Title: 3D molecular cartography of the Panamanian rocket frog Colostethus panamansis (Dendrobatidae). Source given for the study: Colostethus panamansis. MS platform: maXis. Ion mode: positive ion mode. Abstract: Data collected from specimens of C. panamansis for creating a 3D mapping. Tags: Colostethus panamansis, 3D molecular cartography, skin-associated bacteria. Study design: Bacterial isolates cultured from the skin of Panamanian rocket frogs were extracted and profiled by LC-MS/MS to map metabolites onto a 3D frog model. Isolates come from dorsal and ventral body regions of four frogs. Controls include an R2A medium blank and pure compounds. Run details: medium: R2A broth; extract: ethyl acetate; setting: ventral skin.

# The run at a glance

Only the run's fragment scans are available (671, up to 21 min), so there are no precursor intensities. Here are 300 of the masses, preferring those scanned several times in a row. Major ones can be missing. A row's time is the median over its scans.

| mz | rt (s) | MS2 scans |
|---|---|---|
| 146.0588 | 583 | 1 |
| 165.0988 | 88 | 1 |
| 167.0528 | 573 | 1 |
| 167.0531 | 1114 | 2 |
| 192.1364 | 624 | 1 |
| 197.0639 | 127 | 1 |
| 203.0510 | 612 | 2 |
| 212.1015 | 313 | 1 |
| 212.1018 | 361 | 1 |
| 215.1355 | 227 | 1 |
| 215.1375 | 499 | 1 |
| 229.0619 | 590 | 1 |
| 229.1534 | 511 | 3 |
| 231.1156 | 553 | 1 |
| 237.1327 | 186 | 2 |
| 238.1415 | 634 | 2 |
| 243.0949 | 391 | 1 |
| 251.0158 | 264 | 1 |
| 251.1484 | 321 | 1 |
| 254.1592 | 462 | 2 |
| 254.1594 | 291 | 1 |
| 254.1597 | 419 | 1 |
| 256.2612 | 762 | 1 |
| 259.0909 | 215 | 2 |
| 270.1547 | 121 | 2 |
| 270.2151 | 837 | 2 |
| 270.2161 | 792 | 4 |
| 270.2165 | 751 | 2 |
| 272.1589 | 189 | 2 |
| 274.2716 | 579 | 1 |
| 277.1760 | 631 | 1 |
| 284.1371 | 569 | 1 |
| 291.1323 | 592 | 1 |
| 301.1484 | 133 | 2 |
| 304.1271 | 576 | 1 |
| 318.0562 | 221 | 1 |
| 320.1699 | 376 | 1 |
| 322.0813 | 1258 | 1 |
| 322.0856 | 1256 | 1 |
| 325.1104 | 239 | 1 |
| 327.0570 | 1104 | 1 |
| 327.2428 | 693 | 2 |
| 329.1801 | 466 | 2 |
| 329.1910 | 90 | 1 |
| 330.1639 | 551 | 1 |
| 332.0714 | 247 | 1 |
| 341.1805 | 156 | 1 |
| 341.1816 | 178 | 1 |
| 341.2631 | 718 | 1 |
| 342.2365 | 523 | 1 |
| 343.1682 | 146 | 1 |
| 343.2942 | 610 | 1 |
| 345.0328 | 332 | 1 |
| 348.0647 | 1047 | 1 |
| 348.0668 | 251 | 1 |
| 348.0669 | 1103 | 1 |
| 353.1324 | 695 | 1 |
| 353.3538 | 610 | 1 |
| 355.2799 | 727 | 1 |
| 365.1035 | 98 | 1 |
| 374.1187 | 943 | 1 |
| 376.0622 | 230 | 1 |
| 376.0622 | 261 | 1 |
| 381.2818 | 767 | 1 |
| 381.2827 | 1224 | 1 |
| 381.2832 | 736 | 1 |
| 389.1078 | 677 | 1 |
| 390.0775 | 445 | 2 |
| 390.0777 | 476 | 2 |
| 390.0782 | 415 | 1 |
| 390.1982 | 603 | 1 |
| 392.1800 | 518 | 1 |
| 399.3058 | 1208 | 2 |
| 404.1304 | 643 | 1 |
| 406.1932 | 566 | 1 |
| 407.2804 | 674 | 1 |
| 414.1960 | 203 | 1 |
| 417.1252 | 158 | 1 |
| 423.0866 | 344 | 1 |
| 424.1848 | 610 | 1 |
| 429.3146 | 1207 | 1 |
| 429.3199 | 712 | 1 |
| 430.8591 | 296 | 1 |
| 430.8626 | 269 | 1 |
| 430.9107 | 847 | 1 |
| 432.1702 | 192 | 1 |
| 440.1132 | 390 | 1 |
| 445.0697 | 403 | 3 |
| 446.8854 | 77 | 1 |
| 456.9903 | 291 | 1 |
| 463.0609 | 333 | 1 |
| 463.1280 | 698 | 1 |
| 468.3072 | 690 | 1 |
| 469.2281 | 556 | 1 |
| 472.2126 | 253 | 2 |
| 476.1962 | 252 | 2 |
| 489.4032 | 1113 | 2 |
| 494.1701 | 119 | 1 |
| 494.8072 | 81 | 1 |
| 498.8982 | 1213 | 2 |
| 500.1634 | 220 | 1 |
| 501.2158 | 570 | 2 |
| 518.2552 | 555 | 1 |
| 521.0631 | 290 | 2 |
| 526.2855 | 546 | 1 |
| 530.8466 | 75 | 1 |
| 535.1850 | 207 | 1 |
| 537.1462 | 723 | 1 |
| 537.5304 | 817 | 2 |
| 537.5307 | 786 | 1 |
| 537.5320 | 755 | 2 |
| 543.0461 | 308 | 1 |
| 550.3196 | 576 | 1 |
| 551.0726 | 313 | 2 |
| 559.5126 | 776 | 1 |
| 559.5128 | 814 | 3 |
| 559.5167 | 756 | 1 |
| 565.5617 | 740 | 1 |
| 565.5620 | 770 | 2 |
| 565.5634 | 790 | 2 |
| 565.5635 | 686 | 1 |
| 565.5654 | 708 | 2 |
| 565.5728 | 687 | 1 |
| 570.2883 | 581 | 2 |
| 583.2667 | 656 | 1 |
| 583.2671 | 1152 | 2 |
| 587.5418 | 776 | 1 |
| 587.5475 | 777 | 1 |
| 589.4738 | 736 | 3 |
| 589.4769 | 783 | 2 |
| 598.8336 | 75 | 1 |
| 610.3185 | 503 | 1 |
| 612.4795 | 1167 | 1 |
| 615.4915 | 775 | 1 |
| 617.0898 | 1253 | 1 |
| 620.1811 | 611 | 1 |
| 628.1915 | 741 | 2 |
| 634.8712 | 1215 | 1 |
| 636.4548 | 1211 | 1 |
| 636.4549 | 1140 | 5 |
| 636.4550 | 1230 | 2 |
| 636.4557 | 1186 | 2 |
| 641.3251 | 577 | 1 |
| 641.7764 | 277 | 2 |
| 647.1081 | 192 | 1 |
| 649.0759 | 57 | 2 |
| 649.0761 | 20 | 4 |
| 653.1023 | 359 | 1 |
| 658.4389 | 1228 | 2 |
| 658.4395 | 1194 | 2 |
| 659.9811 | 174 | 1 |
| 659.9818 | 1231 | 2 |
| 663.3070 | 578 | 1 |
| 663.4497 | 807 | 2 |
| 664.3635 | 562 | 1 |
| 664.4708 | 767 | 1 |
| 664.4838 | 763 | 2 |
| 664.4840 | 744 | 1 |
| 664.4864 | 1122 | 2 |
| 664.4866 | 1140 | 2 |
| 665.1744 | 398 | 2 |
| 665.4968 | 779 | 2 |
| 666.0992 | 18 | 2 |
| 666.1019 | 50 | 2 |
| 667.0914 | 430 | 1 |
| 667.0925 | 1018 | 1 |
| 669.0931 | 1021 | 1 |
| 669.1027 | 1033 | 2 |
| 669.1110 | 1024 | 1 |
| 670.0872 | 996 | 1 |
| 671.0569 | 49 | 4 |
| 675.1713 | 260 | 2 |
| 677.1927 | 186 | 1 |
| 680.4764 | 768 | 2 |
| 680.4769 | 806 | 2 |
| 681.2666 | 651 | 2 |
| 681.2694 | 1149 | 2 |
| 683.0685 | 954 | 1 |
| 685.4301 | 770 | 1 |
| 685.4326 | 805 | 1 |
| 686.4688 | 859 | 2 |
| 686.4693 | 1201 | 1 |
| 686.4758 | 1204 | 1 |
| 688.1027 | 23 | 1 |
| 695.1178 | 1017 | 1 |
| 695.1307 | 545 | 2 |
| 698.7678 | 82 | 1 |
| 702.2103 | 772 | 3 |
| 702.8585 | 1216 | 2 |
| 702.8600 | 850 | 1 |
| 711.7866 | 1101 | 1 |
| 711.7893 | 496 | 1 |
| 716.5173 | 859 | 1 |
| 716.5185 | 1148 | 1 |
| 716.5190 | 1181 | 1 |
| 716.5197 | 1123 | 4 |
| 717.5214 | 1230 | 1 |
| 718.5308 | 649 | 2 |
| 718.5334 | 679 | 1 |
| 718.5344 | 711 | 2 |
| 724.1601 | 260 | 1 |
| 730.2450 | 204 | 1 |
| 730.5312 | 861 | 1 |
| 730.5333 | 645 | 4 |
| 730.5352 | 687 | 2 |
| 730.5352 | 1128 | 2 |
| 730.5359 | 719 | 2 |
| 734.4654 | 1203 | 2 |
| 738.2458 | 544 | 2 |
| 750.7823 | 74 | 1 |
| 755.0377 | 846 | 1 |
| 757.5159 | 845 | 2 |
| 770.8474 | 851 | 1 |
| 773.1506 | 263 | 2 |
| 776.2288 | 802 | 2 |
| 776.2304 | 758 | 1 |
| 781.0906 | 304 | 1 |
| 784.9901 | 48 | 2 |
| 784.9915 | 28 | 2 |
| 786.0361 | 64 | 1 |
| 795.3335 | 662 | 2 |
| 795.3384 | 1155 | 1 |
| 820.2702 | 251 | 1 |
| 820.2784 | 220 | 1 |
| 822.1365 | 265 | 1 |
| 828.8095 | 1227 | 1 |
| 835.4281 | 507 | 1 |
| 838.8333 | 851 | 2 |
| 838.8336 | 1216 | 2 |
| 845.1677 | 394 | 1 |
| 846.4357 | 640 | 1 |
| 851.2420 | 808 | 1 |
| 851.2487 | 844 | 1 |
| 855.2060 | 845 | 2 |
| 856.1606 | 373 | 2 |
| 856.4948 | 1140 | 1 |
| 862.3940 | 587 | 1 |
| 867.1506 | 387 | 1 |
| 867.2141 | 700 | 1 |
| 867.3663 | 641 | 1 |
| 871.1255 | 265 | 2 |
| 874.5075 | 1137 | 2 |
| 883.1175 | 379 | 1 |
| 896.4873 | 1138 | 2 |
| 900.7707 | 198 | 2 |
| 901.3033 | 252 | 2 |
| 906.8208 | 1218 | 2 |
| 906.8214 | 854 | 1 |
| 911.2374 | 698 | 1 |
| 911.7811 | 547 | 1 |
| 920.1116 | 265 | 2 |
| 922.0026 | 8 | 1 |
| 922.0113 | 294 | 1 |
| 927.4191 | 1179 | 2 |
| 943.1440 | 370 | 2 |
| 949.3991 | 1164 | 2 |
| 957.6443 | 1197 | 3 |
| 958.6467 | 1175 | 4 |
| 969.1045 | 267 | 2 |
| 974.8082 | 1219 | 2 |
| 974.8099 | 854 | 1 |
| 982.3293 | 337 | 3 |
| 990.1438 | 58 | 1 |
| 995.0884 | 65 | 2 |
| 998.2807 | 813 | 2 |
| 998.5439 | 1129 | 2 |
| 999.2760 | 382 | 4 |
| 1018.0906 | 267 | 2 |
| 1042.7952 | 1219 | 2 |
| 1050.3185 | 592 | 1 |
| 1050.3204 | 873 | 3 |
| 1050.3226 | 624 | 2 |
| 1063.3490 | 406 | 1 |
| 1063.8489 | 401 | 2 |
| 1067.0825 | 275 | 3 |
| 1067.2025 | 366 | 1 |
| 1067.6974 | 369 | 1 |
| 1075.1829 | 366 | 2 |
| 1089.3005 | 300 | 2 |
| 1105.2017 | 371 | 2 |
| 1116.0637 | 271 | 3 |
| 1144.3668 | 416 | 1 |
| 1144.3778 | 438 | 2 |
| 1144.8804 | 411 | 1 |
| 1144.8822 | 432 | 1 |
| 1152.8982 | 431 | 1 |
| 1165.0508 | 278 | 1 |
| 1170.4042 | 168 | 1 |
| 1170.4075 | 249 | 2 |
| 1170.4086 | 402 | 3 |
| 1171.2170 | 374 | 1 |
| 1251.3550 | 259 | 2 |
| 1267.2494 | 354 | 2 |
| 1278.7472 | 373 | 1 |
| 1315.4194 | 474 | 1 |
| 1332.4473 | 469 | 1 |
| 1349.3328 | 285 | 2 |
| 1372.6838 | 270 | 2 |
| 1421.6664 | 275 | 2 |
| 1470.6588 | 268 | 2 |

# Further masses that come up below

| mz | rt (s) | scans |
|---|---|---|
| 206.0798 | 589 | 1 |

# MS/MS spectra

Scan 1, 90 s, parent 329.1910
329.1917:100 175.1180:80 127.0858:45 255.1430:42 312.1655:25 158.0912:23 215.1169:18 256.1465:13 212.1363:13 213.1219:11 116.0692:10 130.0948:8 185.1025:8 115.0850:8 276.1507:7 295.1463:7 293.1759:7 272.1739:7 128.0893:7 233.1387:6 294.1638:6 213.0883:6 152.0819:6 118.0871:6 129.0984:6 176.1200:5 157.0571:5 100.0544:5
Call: [M+H]+ of C13H24N6O4; a weak lead is H-Gly-Pro-Arg-OH, NCC(=O)N1CCCC1C(=O)NC(CCCN=C(N)N)C(=O)O or something close to it.
Fragment ions:
  118.0871 C5H12NO2+
  127.0858 C6H11N2O+
  152.0819 C7H10N3O+
  175.1180 C6H15N4O2+
  185.1025 C7H13N4O2+
  212.1363 C5H18N5O4+
  233.1387 C12H17N4O+
  255.1430 C11H19N4O3+
  272.1739 C11H22N5O3+
  312.1655 C13H22N5O4+
  329.1917 C13H25N6O4+ precursor

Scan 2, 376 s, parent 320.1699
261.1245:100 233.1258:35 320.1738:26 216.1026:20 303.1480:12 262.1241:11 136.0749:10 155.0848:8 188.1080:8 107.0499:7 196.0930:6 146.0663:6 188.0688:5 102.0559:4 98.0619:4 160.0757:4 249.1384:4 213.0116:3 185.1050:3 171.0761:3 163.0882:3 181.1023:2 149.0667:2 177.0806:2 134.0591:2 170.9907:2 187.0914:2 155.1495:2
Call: [M+H]+ of C15H21N5O3; a weak lead is N=C(N)NCCCC1NC(=O)C(Cc2ccc(O)cc2)NC1=O or something close to it.
Fragment ions:
  107.0499 C7H7O+
  136.0749 C8H10NO+
  155.0848 C12H11+
  188.1080 C12H14NO+
  216.1026 C13H14NO2+
  233.1258 C13H17N2O2+
  261.1245 C14H17N2O3+
  303.1480 C15H19N4O3+
  320.1738 C15H22N5O3+ precursor

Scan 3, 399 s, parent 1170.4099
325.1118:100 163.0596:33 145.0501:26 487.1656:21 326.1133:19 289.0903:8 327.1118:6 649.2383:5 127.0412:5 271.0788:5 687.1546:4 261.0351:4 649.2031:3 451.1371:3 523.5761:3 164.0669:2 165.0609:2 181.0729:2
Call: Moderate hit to 1-Kestoheptaose, C1(CO)OC(COC2(COC3(COC4(COC5(COC6(CO)OC(CO)C(O)C6O)OC(CO)C(O)C5O)OC(CO)C(O)C4O)OC(CO)C(O)C3O)OC(CO)C(O)C2O)(OC2OC(CO)C(O)C(O)C2O)C(O)C1O; C42H72O36 as [M+NH4]+. The formula is firmer than the structure.

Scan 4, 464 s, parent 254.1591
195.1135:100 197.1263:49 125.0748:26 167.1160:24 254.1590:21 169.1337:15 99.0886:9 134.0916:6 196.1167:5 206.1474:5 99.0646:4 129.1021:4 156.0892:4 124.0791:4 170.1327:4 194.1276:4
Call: [M+H]+ of C11H19N5O2; a weak lead is Verpacamide A, NC(N)=NCCCC1NC(=O)C2CCCN2C1=O or something close to it.
Fragment ions:
  134.0916 C4H12N3O2+
  169.1337 C9H17N2O+
  195.1135 C10H15N2O2+
  254.1590 C11H20N5O2+ precursor

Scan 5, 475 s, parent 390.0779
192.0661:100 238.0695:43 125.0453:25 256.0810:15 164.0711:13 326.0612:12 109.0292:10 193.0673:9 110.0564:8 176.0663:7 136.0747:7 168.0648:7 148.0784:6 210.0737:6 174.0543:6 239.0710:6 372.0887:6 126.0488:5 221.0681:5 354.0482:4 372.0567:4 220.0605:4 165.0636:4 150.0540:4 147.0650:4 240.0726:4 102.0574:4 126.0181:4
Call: Ion C11H21NO12P+, likely [M+H]+ of C11H20NO12P; structure open.
Ranked candidates for C11H20NO12P [M+H]+:
  O=C(O)CCC(NCC(=O)C(O)C(O)C(O)COP(=O)(O)O)C(=O)O (in silico), p=0.12
  not listed, p=0.88
Fragment ions:
  109.0292 C6H5O2+
  125.0453 C3H9O5+
  136.0747 C8H10NO+
  164.0711 C9H10NO2+
  168.0648 C8H10NO3+
  192.0661 C10H10NO3+
  220.0605 C4H15NO7P+
  221.0681 C8H13O7+

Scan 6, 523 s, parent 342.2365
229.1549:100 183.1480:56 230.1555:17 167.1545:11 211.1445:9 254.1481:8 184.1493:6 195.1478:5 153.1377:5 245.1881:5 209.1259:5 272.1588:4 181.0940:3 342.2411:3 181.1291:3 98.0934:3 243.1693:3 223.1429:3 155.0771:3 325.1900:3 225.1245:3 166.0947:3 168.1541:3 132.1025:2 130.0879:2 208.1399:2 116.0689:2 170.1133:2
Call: [M+H]+ of C17H31N3O4; probably diprotin A, CCC(C)C(N)C(=O)N1CCCC1C(=O)NC(C(=O)O)C(C)CC or a near isomer.
Ranked candidates for C17H31N3O4 [M+H]+:
  diprotin A, CCC(C)C(N)C(=O)N1CCCC1C(=O)NC(C(=O)O)C(C)CC, p=0.37
  Ile-Pro-Leu, CCC(C)C(N)C(=O)N1CCCC1C(=O)NC(CC(C)C)C(=O)O, p=0.06
  Leu-Pro-Ile, CCC(C)C(NC(=O)C1CCCN1C(=O)C(N)CC(C)C)C(=O)O, p=0.05
  not listed, p=0.52
Fragment ions:
  153.1377 C9H17N2+
  167.1545 C10H19N2+
  183.1480 C10H19N2O+
  195.1478 C11H19N2O+
  211.1445 C11H19N2O2+
  229.1549 C11H21N2O3+
  254.1481 C12H20N3O3+
  342.2411 C17H32N3O4+ precursor

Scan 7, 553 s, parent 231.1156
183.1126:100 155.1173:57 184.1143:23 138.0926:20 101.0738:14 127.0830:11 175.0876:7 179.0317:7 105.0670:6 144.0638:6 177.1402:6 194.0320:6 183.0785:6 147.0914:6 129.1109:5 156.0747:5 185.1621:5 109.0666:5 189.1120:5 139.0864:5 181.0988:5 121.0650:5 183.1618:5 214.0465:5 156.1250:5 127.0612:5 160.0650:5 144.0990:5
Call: [M+H]+ of C10H18N2O2S; a weak lead is 3-(2-methylsulfanylethyl)-6-propan-2-ylpiperazine-2,5-dione, CSCCC1NC(=O)C(C(C)C)NC1=O or something close to it. A better scan would help confirm this.
Fragment ions:
  105.0670 C3H9N2O2+
  109.0666 C7H9O+
  121.0650 C8H9O+
  138.0926 C8H12NO+
  139.0864 C7H11N2O+
  147.0914 C9H11N2+
  155.1173 C8H15N2O+
  183.1126 C9H15N2O2+

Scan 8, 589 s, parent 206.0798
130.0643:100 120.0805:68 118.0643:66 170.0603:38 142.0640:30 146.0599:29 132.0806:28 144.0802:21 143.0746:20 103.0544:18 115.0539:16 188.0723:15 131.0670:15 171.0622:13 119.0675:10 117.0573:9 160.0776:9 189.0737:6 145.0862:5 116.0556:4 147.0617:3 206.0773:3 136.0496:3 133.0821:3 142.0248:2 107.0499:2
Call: C11H11NO3, [M+H]+: Indolelactic acid or an isomer (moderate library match). O=C(O)C(O)Cc1c[nH]c2ccccc12.
Fragment ions:
  115.0539 C9H7+
  118.0643 C8H8N+
  130.0643 C9H8N+
  132.0806 C9H10N+
  142.0640 C10H8N+
  144.0802 C10H10N+
  146.0599 C9H8NO+
  170.0603 C11H8NO+
  188.0723 C11H10NO2+

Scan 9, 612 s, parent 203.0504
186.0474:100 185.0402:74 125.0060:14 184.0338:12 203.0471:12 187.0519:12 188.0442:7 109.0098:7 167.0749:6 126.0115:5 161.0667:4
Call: [M+H]+ of C12H10OS; best candidate, uncertain: Diphenylsulfoxide, [O-][S+](c1ccccc1)c1ccccc1.

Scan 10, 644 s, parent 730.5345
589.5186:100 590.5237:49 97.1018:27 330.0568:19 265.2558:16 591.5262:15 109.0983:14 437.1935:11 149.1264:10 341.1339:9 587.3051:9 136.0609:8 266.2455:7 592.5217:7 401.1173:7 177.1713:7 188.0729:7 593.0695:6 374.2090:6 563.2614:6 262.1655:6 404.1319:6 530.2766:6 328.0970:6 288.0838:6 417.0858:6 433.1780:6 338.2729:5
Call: PE 35:2, C40H76NO8P, [M+H]+; phosphatidylethanolamine by its class-specific fragments. Only the total of carbons and double bonds is known.
Fragment ions:
  97.1018 C7H13+
  136.0609 C4H10NO4+
  262.1655 C12H24NO5+
  265.2558 C18H33O+
  266.2455 C17H32NO+
  589.5186 C38H69O4+

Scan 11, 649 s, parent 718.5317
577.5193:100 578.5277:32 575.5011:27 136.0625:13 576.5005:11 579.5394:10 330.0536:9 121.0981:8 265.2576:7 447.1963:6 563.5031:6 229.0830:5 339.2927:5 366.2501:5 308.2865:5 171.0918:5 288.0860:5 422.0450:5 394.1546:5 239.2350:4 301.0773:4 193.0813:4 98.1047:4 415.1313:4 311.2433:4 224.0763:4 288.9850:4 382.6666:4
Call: Probably PE 34:1, C39H76NO8P, as [M+H]+.
Fragment ions:
  229.0830 C7H18O6P+
  239.2350 C16H31O+
  563.5031 C36H67O4+
  576.5005 C36H66NO4+
  577.5193 C37H69O4+
  578.5277 C33H73NO4P+
  579.5394 C37H71O4+

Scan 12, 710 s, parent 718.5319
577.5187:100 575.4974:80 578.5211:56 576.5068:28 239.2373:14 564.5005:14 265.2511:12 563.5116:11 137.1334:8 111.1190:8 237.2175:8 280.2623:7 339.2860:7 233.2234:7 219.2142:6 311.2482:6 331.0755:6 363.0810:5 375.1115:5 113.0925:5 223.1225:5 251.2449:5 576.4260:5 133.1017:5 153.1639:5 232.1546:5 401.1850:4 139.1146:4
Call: Ion C39H77NO8P+, likely [M+H]+ of C39H76NO8P; structure open.
Fragment ions:
  133.1017 C10H13+
  137.1334 C10H17+
  153.1639 C11H21+
  232.1546 C11H22NO4+
  239.2373 C16H31O+
  265.2511 C18H33O+
  280.2623 C18H34NO+
  339.2860 C21H39O3+
  563.5116 C33H72O4P+
  564.5005 C35H66NO4+
  576.5068 C33H71NO4P+
  577.5187 C37H69O4+

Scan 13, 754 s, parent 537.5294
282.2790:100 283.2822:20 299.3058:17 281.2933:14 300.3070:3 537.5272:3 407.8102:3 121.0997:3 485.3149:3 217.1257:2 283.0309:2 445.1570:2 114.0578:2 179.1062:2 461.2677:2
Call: [M+H]+ of C34H68N2O2; a weak lead is N-[2-(hexadecanoylamino)ethyl]hexadecanamide, CCCCCCCCCCCCCCCC(=O)NCCNC(=O)CCCCCCCCCCCCCCC or something close to it. A better scan would help confirm this.
Fragment ions:
  281.2933 C18H37N2+
  282.2790 C18H36NO+
  299.3058 C18H39N2O+

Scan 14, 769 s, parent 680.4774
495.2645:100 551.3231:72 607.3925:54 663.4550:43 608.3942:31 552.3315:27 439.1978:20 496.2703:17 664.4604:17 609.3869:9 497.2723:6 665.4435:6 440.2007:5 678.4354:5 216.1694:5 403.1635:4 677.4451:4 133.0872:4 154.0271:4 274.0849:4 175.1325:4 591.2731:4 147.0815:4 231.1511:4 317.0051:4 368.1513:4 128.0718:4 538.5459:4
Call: [M+NH4]+ of C42H63O4P, probably Tris(2,4-di-tert-butylphenyl)phosphate, CC(C)(C)c1ccc(OP(=O)(Oc2ccc(C(C)(C)C)cc2C(C)(C)C)Oc2ccc(C(C)(C)C)cc2C(C)(C)C)c(C(C)(C)C)c1.
Ranked candidates for C42H63O4P [M+NH4]+:
  Tris(2,4-di-tert-butylphenyl)phosphate, CC(C)(C)c1ccc(OP(=O)(Oc2ccc(C(C)(C)C)cc2C(C)(C)C)Oc2ccc(C(C)(C)C)cc2C(C)(C)C)c(C(C)(C)C)c1, p=0.72
  not listed, p=0.28
Fragment ions:
  495.2645 C30H40O4P+
  551.3231 C34H48O4P+
  607.3925 C38H56O4P+
  663.4550 C42H64O4P+

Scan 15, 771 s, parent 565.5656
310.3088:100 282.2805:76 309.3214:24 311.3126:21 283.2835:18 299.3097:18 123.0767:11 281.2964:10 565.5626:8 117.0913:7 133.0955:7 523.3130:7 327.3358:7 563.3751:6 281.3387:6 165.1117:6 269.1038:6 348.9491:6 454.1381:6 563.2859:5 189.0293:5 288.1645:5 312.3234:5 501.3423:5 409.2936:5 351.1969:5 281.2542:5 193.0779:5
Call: [M+H]+ of C36H72N2O2; a weak lead is N-[2-(hexadecanoylamino)ethyl]octadecanamide, CCCCCCCCCCCCCCCCCC(=O)NCCNC(=O)CCCCCCCCCCCCCCC or something close to it. A better scan would help confirm this.
Fragment ions:
  117.0913 C6H13O2+
  133.0955 C5H13N2O2+
  281.2964 C18H37N2+
  282.2805 C18H36NO+
  310.3088 C20H40NO+
  312.3234 C20H42NO+
  327.3358 C20H43N2O+
  565.5626 C36H73N2O2+ precursor

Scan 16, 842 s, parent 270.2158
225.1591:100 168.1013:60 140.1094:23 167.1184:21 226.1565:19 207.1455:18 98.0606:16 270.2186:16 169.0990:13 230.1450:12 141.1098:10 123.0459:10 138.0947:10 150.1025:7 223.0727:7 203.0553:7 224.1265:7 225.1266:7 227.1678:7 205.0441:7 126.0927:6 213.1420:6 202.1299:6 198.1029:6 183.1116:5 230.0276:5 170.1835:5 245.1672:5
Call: Ion C14H28N3O2+, likely [M+H]+ of C14H27N3O2; structure open.
Fragment ions:
  98.0606 C5H8NO+
  123.0459 C7H7O2+
  126.0927 C7H12NO+
  167.1184 C9H15N2O+
  168.1013 C9H14NO2+
  169.0990 C8H13N2O2+
  183.1116 C9H15N2O2+
  225.1591 C12H21N2O2+
  226.1565 C11H20N3O2+
  270.2186 C14H28N3O2+ precursor

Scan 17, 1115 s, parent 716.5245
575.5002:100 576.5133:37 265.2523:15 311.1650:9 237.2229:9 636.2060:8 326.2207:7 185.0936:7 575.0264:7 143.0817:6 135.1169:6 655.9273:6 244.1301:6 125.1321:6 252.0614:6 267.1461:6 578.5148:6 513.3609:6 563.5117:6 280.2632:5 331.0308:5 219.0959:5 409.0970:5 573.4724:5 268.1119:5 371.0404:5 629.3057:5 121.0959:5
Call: PE 34:2, C39H74NO8P, [M+H]+; phosphatidylethanolamine by its class-specific fragments.
Fragment ions:
  125.1321 C9H17+
  135.1169 C10H15+
  185.0936 C6H18O4P+
  237.2229 C16H29O+
  244.1301 C8H23NO5P+
  252.0614 C8H15NO6P+
  265.2523 C18H33O+
  280.2632 C18H34NO+
  513.3609 C25H54O8P+
  563.5117 C33H72O4P+
  575.5002 C37H67O4+
  578.5148 C36H68NO4+

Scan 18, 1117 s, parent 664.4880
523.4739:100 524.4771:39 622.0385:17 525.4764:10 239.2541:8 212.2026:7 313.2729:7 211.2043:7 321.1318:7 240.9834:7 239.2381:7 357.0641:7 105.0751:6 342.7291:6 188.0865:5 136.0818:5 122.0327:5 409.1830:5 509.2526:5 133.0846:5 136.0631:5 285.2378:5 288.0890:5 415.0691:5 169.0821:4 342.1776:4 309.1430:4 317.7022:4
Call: Lipid: PE 30:0 (C35H70NO8P, [M+H]+).
Fragment ions:
  211.2043 C14H27O+
  212.2026 C13H26NO+
  239.2381 C16H31O+
  313.2729 C19H37O3+
  523.4739 C33H63O4+

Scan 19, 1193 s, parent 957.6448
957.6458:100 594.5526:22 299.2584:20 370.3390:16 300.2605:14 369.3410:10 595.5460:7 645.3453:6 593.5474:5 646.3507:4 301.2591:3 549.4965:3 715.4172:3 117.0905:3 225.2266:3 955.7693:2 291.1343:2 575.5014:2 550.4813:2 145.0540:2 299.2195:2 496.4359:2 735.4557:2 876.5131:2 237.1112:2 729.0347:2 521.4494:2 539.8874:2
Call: Probably PI 43:4, C52H93O13P, as [M+H]+.
Fragment ions:
  117.0905 C6H13O2+
  237.1112 C13H17O4+
  291.1343 C13H24O5P+
  299.2195 C17H31O4+
  299.2584 C18H35O3+
  549.4965 C32H70O4P+
  595.5460 C41H71O2+
  715.4172 C37H64O11P+
  957.6458 C52H94O13P+ precursor

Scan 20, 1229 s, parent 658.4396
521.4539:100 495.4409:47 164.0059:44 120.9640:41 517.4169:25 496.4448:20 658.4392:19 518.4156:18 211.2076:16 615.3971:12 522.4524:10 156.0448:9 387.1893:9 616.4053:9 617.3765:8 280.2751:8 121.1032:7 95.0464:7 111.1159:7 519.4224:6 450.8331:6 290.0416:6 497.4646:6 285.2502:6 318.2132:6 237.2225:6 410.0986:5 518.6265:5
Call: Probably PE 28:0, C33H66NO8P, as [M+Na]+.
Fragment ions:
  95.0464 C4H8NaO+
  111.1159 C8H15+
  156.0448 C10H6NO+
  211.2076 C14H27O+
  237.2225 C16H29O+
  318.2132 C14H34NNaO3P+
  387.1893 C17H33NaO6P+
  521.4539 C31H62NaO4+
  615.3971 C31H61NaO8P+
  658.4392 C33H66NNaO8P+ precursor

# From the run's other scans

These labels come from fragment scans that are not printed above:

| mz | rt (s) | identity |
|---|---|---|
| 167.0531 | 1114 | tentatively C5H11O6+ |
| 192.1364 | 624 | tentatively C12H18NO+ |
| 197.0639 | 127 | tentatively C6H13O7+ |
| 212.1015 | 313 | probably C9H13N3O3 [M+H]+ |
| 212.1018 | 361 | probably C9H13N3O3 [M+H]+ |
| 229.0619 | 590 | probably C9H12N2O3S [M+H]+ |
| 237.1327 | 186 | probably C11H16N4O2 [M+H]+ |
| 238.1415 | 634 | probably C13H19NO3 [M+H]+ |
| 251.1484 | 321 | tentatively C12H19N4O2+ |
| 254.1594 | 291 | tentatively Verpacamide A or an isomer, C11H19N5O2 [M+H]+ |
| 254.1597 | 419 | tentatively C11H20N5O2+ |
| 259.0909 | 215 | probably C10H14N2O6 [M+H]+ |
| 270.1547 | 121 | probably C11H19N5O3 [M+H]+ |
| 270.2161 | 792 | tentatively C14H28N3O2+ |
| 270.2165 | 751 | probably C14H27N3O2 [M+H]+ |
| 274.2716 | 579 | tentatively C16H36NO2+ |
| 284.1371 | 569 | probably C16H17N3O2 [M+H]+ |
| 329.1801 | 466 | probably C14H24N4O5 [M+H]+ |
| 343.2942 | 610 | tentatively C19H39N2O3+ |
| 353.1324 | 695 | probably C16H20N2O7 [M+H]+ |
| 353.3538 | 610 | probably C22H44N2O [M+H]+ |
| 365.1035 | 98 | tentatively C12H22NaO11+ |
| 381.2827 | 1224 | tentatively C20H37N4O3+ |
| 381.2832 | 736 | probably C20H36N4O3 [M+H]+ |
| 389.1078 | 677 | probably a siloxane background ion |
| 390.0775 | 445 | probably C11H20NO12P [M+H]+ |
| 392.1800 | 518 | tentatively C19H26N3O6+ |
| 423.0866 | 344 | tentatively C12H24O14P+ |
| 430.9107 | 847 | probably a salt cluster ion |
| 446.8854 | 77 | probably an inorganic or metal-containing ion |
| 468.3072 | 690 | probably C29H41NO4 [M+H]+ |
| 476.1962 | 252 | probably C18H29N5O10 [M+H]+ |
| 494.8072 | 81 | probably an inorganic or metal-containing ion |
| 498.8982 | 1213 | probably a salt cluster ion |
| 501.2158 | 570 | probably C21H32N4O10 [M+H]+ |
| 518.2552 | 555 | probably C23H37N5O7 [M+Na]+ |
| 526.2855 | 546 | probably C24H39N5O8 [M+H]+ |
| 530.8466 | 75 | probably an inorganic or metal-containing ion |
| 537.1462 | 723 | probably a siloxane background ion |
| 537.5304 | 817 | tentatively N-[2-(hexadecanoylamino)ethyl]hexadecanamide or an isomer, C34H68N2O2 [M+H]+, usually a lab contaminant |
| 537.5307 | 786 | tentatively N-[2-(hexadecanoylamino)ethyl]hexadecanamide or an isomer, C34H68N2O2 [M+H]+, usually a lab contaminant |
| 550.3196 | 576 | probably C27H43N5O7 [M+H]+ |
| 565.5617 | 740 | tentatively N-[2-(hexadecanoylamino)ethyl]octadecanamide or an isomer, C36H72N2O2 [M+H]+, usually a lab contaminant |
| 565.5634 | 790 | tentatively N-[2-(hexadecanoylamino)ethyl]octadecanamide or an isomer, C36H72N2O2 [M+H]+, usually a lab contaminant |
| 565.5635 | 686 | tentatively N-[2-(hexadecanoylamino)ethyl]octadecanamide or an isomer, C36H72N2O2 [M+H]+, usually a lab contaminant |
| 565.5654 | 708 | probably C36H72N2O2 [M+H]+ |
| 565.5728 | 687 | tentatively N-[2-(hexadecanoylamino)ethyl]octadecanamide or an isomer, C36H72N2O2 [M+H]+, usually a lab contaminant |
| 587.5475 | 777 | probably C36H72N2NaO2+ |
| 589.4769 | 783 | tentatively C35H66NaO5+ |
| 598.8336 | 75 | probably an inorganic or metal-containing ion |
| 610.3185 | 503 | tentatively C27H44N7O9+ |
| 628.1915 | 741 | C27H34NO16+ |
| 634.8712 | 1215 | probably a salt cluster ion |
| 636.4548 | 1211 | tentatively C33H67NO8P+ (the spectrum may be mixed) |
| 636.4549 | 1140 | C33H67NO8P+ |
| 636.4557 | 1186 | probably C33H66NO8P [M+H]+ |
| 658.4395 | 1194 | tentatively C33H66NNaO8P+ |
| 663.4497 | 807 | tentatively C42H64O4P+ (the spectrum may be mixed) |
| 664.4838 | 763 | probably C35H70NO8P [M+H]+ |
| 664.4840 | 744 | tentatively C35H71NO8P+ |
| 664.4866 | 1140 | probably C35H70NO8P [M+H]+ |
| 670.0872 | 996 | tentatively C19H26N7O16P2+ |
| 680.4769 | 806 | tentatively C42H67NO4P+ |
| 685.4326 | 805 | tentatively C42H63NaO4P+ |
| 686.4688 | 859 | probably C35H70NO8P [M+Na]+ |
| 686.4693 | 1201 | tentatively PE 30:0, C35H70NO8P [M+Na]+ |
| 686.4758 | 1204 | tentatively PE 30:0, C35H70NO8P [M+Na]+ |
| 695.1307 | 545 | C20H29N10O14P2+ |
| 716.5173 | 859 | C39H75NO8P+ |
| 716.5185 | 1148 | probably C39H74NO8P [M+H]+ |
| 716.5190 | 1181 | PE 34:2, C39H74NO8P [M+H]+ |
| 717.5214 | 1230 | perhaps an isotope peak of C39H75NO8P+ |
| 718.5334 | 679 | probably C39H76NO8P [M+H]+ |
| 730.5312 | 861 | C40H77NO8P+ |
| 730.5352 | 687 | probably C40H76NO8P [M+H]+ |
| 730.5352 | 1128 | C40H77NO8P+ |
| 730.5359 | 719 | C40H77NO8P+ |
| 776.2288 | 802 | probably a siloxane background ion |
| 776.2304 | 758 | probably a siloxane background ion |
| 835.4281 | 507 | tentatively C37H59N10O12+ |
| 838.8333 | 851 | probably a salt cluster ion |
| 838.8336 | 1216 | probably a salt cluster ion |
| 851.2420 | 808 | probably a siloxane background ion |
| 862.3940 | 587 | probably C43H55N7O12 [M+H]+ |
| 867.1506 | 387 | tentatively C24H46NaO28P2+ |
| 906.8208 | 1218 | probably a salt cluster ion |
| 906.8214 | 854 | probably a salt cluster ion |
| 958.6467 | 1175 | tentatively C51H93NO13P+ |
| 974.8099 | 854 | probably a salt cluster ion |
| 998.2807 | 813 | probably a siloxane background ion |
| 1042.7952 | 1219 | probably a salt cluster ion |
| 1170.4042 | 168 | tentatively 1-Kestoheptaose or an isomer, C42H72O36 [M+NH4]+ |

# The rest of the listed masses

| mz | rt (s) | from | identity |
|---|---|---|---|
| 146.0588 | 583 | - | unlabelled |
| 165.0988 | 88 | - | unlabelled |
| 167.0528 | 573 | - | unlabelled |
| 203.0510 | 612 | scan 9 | tentatively Diphenylsulfoxide, C12H10OS [M+H]+, usually a lab contaminant |
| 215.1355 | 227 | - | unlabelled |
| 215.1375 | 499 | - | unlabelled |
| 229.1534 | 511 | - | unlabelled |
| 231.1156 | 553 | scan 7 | tentatively 3-(2-methylsulfanylethyl)-6-propan-2-ylpiperazine-2,5-dione or an isomer, C10H18N2O2S [M+H]+ |
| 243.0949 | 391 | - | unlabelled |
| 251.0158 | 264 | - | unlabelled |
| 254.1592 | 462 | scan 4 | tentatively Verpacamide A or an isomer, C11H19N5O2 [M+H]+ |
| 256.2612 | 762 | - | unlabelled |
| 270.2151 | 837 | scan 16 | probably C14H27N3O2 [M+H]+ |
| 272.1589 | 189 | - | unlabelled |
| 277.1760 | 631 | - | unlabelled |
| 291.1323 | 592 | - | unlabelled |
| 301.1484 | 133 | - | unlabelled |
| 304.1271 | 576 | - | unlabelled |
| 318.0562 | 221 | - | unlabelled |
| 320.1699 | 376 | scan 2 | tentatively N=C(N)NCCCC1NC(=O)C(Cc2ccc(O)cc2)NC1=O or an isomer, C15H21N5O3 [M+H]+ |
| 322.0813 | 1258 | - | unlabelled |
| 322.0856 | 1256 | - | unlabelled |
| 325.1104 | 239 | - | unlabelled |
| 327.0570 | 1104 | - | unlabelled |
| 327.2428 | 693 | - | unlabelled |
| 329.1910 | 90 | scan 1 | tentatively H-Gly-Pro-Arg-OH or an isomer, C13H24N6O4 [M+H]+ |
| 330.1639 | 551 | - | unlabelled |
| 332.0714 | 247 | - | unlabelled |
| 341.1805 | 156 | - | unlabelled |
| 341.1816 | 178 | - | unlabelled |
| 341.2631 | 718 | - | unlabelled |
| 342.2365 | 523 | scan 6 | likely diprotin A or an isomer, C17H31N3O4 [M+H]+ |
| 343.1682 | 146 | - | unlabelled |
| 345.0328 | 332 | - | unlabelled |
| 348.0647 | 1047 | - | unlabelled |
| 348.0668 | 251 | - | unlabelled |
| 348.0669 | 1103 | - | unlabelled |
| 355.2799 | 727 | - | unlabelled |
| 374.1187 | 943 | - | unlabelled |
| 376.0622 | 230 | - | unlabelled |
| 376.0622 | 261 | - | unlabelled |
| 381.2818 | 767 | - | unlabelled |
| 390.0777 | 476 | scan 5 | probably C11H20NO12P [M+H]+ |
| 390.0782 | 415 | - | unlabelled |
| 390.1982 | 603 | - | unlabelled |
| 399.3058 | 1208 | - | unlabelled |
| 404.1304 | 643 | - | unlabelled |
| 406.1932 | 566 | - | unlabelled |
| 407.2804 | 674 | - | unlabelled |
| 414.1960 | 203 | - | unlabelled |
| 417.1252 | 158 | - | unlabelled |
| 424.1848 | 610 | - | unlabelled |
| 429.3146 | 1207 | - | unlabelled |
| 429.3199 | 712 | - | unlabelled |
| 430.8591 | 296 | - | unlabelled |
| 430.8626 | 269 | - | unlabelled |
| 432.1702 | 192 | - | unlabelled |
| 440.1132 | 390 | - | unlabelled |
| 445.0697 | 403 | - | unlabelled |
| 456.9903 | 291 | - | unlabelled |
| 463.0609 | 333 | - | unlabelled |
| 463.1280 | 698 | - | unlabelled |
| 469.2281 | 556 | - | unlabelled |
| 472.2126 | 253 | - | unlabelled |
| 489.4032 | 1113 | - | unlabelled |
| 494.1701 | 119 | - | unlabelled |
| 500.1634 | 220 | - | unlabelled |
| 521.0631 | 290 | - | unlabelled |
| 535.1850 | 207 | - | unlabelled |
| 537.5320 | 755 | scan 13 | tentatively N-[2-(hexadecanoylamino)ethyl]hexadecanamide or an isomer, C34H68N2O2 [M+H]+, usually a lab contaminant |
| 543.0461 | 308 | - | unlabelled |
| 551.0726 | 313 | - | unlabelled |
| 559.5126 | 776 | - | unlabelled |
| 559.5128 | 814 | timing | probably [M+Na]+ of the molecule that gives 537.5304 (tentatively N-[2-(hexadecanoylamino)ethyl]hexadecanamide or an isomer), usually a lab contaminant |
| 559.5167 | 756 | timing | probably [M+Na]+ of the molecule that gives 537.5320 (tentatively N-[2-(hexadecanoylamino)ethyl]hexadecanamide or an isomer), usually a lab contaminant |
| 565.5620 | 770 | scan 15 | tentatively N-[2-(hexadecanoylamino)ethyl]octadecanamide or an isomer, C36H72N2O2 [M+H]+, usually a lab contaminant |
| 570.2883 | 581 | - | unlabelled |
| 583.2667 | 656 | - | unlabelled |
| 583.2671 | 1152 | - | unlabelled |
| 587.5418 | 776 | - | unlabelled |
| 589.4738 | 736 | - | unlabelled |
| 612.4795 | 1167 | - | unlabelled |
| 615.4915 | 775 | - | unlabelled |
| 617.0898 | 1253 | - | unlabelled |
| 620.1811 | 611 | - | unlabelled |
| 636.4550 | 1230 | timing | probably [M+H]+ of the molecule that gives 658.4389 (likely PE 28:0) |
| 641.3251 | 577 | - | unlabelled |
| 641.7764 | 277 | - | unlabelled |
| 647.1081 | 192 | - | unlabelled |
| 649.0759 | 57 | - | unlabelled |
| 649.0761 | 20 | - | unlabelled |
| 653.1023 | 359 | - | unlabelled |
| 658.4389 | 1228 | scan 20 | likely PE 28:0, C33H66NO8P [M+Na]+ |
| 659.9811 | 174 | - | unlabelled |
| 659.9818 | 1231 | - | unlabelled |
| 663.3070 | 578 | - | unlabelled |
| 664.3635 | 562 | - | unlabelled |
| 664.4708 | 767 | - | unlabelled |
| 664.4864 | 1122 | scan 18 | PE 30:0, C35H70NO8P [M+H]+ |
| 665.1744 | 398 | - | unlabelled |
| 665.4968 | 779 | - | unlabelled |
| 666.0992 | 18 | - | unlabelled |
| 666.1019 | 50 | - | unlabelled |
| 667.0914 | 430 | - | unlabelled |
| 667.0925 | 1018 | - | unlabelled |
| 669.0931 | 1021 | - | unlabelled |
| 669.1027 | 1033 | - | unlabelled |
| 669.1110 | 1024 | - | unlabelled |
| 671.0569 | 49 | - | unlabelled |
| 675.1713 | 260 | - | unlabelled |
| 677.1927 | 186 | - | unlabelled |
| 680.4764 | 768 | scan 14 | likely Tris(2,4-di-tert-butylphenyl)phosphate, C42H63O4P [M+NH4]+, usually a lab contaminant |
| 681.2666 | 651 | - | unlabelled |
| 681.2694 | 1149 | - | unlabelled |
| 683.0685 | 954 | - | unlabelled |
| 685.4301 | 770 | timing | probably [M+Na]+ of the molecule that gives 680.4764 (likely Tris(2,4-di-tert-butylphenyl)phosphate), usually a lab contaminant |
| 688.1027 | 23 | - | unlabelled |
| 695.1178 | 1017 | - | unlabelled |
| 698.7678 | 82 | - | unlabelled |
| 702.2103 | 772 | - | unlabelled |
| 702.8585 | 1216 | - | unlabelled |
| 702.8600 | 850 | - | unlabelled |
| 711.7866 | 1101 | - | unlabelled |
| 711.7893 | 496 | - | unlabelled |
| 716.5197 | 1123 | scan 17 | PE 34:2, C39H74NO8P [M+H]+ |
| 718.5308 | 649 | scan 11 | likely PE 34:1, C39H76NO8P [M+H]+ |
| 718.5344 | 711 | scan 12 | probably C39H76NO8P [M+H]+ |
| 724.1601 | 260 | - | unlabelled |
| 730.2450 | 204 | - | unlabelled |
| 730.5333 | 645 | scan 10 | PE 35:2, C40H76NO8P [M+H]+ |
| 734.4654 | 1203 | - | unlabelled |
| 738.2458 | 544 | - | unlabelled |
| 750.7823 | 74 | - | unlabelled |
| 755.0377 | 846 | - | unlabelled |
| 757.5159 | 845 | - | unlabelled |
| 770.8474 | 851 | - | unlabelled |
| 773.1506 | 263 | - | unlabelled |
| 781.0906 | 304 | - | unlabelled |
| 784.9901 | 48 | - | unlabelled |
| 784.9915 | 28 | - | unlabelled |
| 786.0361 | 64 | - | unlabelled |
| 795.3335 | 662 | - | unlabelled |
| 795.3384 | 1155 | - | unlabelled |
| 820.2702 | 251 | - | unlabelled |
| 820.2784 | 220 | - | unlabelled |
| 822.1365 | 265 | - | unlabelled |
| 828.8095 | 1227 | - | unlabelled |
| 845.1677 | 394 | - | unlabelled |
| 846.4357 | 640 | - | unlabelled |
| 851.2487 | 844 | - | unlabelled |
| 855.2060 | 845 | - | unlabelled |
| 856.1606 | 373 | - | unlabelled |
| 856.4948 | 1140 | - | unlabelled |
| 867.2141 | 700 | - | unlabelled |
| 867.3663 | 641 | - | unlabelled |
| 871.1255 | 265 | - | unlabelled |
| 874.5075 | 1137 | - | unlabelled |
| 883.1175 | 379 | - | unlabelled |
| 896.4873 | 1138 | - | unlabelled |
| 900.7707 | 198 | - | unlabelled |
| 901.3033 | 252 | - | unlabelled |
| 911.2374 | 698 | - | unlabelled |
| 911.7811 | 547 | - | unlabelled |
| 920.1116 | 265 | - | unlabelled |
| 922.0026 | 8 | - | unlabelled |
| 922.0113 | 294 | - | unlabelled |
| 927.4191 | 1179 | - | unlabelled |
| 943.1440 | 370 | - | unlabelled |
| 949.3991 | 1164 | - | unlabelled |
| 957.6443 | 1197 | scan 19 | likely PI 43:4, C52H93O13P [M+H]+ |
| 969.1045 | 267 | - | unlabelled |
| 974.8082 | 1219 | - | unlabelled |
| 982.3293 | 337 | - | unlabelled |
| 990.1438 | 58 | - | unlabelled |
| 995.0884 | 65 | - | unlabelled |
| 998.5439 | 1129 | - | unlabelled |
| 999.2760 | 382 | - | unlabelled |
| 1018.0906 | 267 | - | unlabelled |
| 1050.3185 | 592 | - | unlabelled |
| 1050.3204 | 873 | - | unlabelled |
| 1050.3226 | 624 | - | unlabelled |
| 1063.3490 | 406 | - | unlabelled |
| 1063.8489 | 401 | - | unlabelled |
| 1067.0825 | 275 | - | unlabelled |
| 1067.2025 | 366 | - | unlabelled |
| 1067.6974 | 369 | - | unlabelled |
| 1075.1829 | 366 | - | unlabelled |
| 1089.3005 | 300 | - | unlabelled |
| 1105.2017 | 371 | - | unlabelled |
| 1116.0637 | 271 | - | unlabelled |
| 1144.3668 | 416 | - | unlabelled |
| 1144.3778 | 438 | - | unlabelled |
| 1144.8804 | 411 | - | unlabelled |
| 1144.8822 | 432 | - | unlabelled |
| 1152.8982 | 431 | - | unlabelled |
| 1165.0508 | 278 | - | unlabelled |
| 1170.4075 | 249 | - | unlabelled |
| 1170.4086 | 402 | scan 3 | tentatively 1-Kestoheptaose or an isomer, C42H72O36 [M+NH4]+ |
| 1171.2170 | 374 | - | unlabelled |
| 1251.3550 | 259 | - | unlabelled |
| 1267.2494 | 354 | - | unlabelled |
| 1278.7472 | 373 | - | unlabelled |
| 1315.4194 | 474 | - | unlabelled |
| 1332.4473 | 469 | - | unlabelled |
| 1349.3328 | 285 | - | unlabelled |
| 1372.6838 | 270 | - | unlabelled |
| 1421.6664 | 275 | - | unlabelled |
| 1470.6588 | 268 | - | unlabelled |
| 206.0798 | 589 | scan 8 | tentatively Indolelactic acid or an isomer, C11H11NO3 [M+H]+ |

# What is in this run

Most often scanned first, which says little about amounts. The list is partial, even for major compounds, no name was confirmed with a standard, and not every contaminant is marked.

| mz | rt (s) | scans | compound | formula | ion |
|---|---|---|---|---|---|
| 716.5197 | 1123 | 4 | PE 34:2 | C39H74NO8P | [M+H]+ |
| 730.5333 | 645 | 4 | PE 35:2 | C40H76NO8P | [M+H]+ |
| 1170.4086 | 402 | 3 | tentatively 1-Kestoheptaose or an isomer | C42H72O36 | [M+NH4]+ |
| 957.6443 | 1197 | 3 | likely PI 43:4 | C52H93O13P | [M+H]+ |
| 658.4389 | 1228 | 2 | likely PE 28:0 | C33H66NO8P | [M+Na]+ |
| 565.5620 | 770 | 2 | tentatively N-[2-(hexadecanoylamino)ethyl]octadecanamide or an isomer, usually a lab contaminant | C36H72N2O2 | [M+H]+ |
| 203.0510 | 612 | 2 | tentatively Diphenylsulfoxide, usually a lab contaminant | C12H10OS | [M+H]+ |
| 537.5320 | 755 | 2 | tentatively N-[2-(hexadecanoylamino)ethyl]hexadecanamide or an isomer, usually a lab contaminant | C34H68N2O2 | [M+H]+ |
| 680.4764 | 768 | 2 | likely Tris(2,4-di-tert-butylphenyl)phosphate, usually a lab contaminant | C42H63O4P | [M+NH4]+ |
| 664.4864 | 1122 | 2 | PE 30:0 | C35H70NO8P | [M+H]+ |
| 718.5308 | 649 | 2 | likely PE 34:1 | C39H76NO8P | [M+H]+ |
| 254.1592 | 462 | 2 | tentatively Verpacamide A or an isomer | C11H19N5O2 | [M+H]+ |
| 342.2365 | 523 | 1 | likely diprotin A or an isomer | C17H31N3O4 | [M+H]+ |
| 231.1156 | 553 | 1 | tentatively 3-(2-methylsulfanylethyl)-6-propan-2-ylpiperazine-2,5-dione or an isomer | C10H18N2O2S | [M+H]+ |
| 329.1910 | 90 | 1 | tentatively H-Gly-Pro-Arg-OH or an isomer | C13H24N6O4 | [M+H]+ |
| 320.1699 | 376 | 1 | tentatively N=C(N)NCCCC1NC(=O)C(Cc2ccc(O)cc2)NC1=O or an isomer | C15H21N5O3 | [M+H]+ |
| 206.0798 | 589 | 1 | tentatively Indolelactic acid or an isomer | C11H11NO3 | [M+H]+ |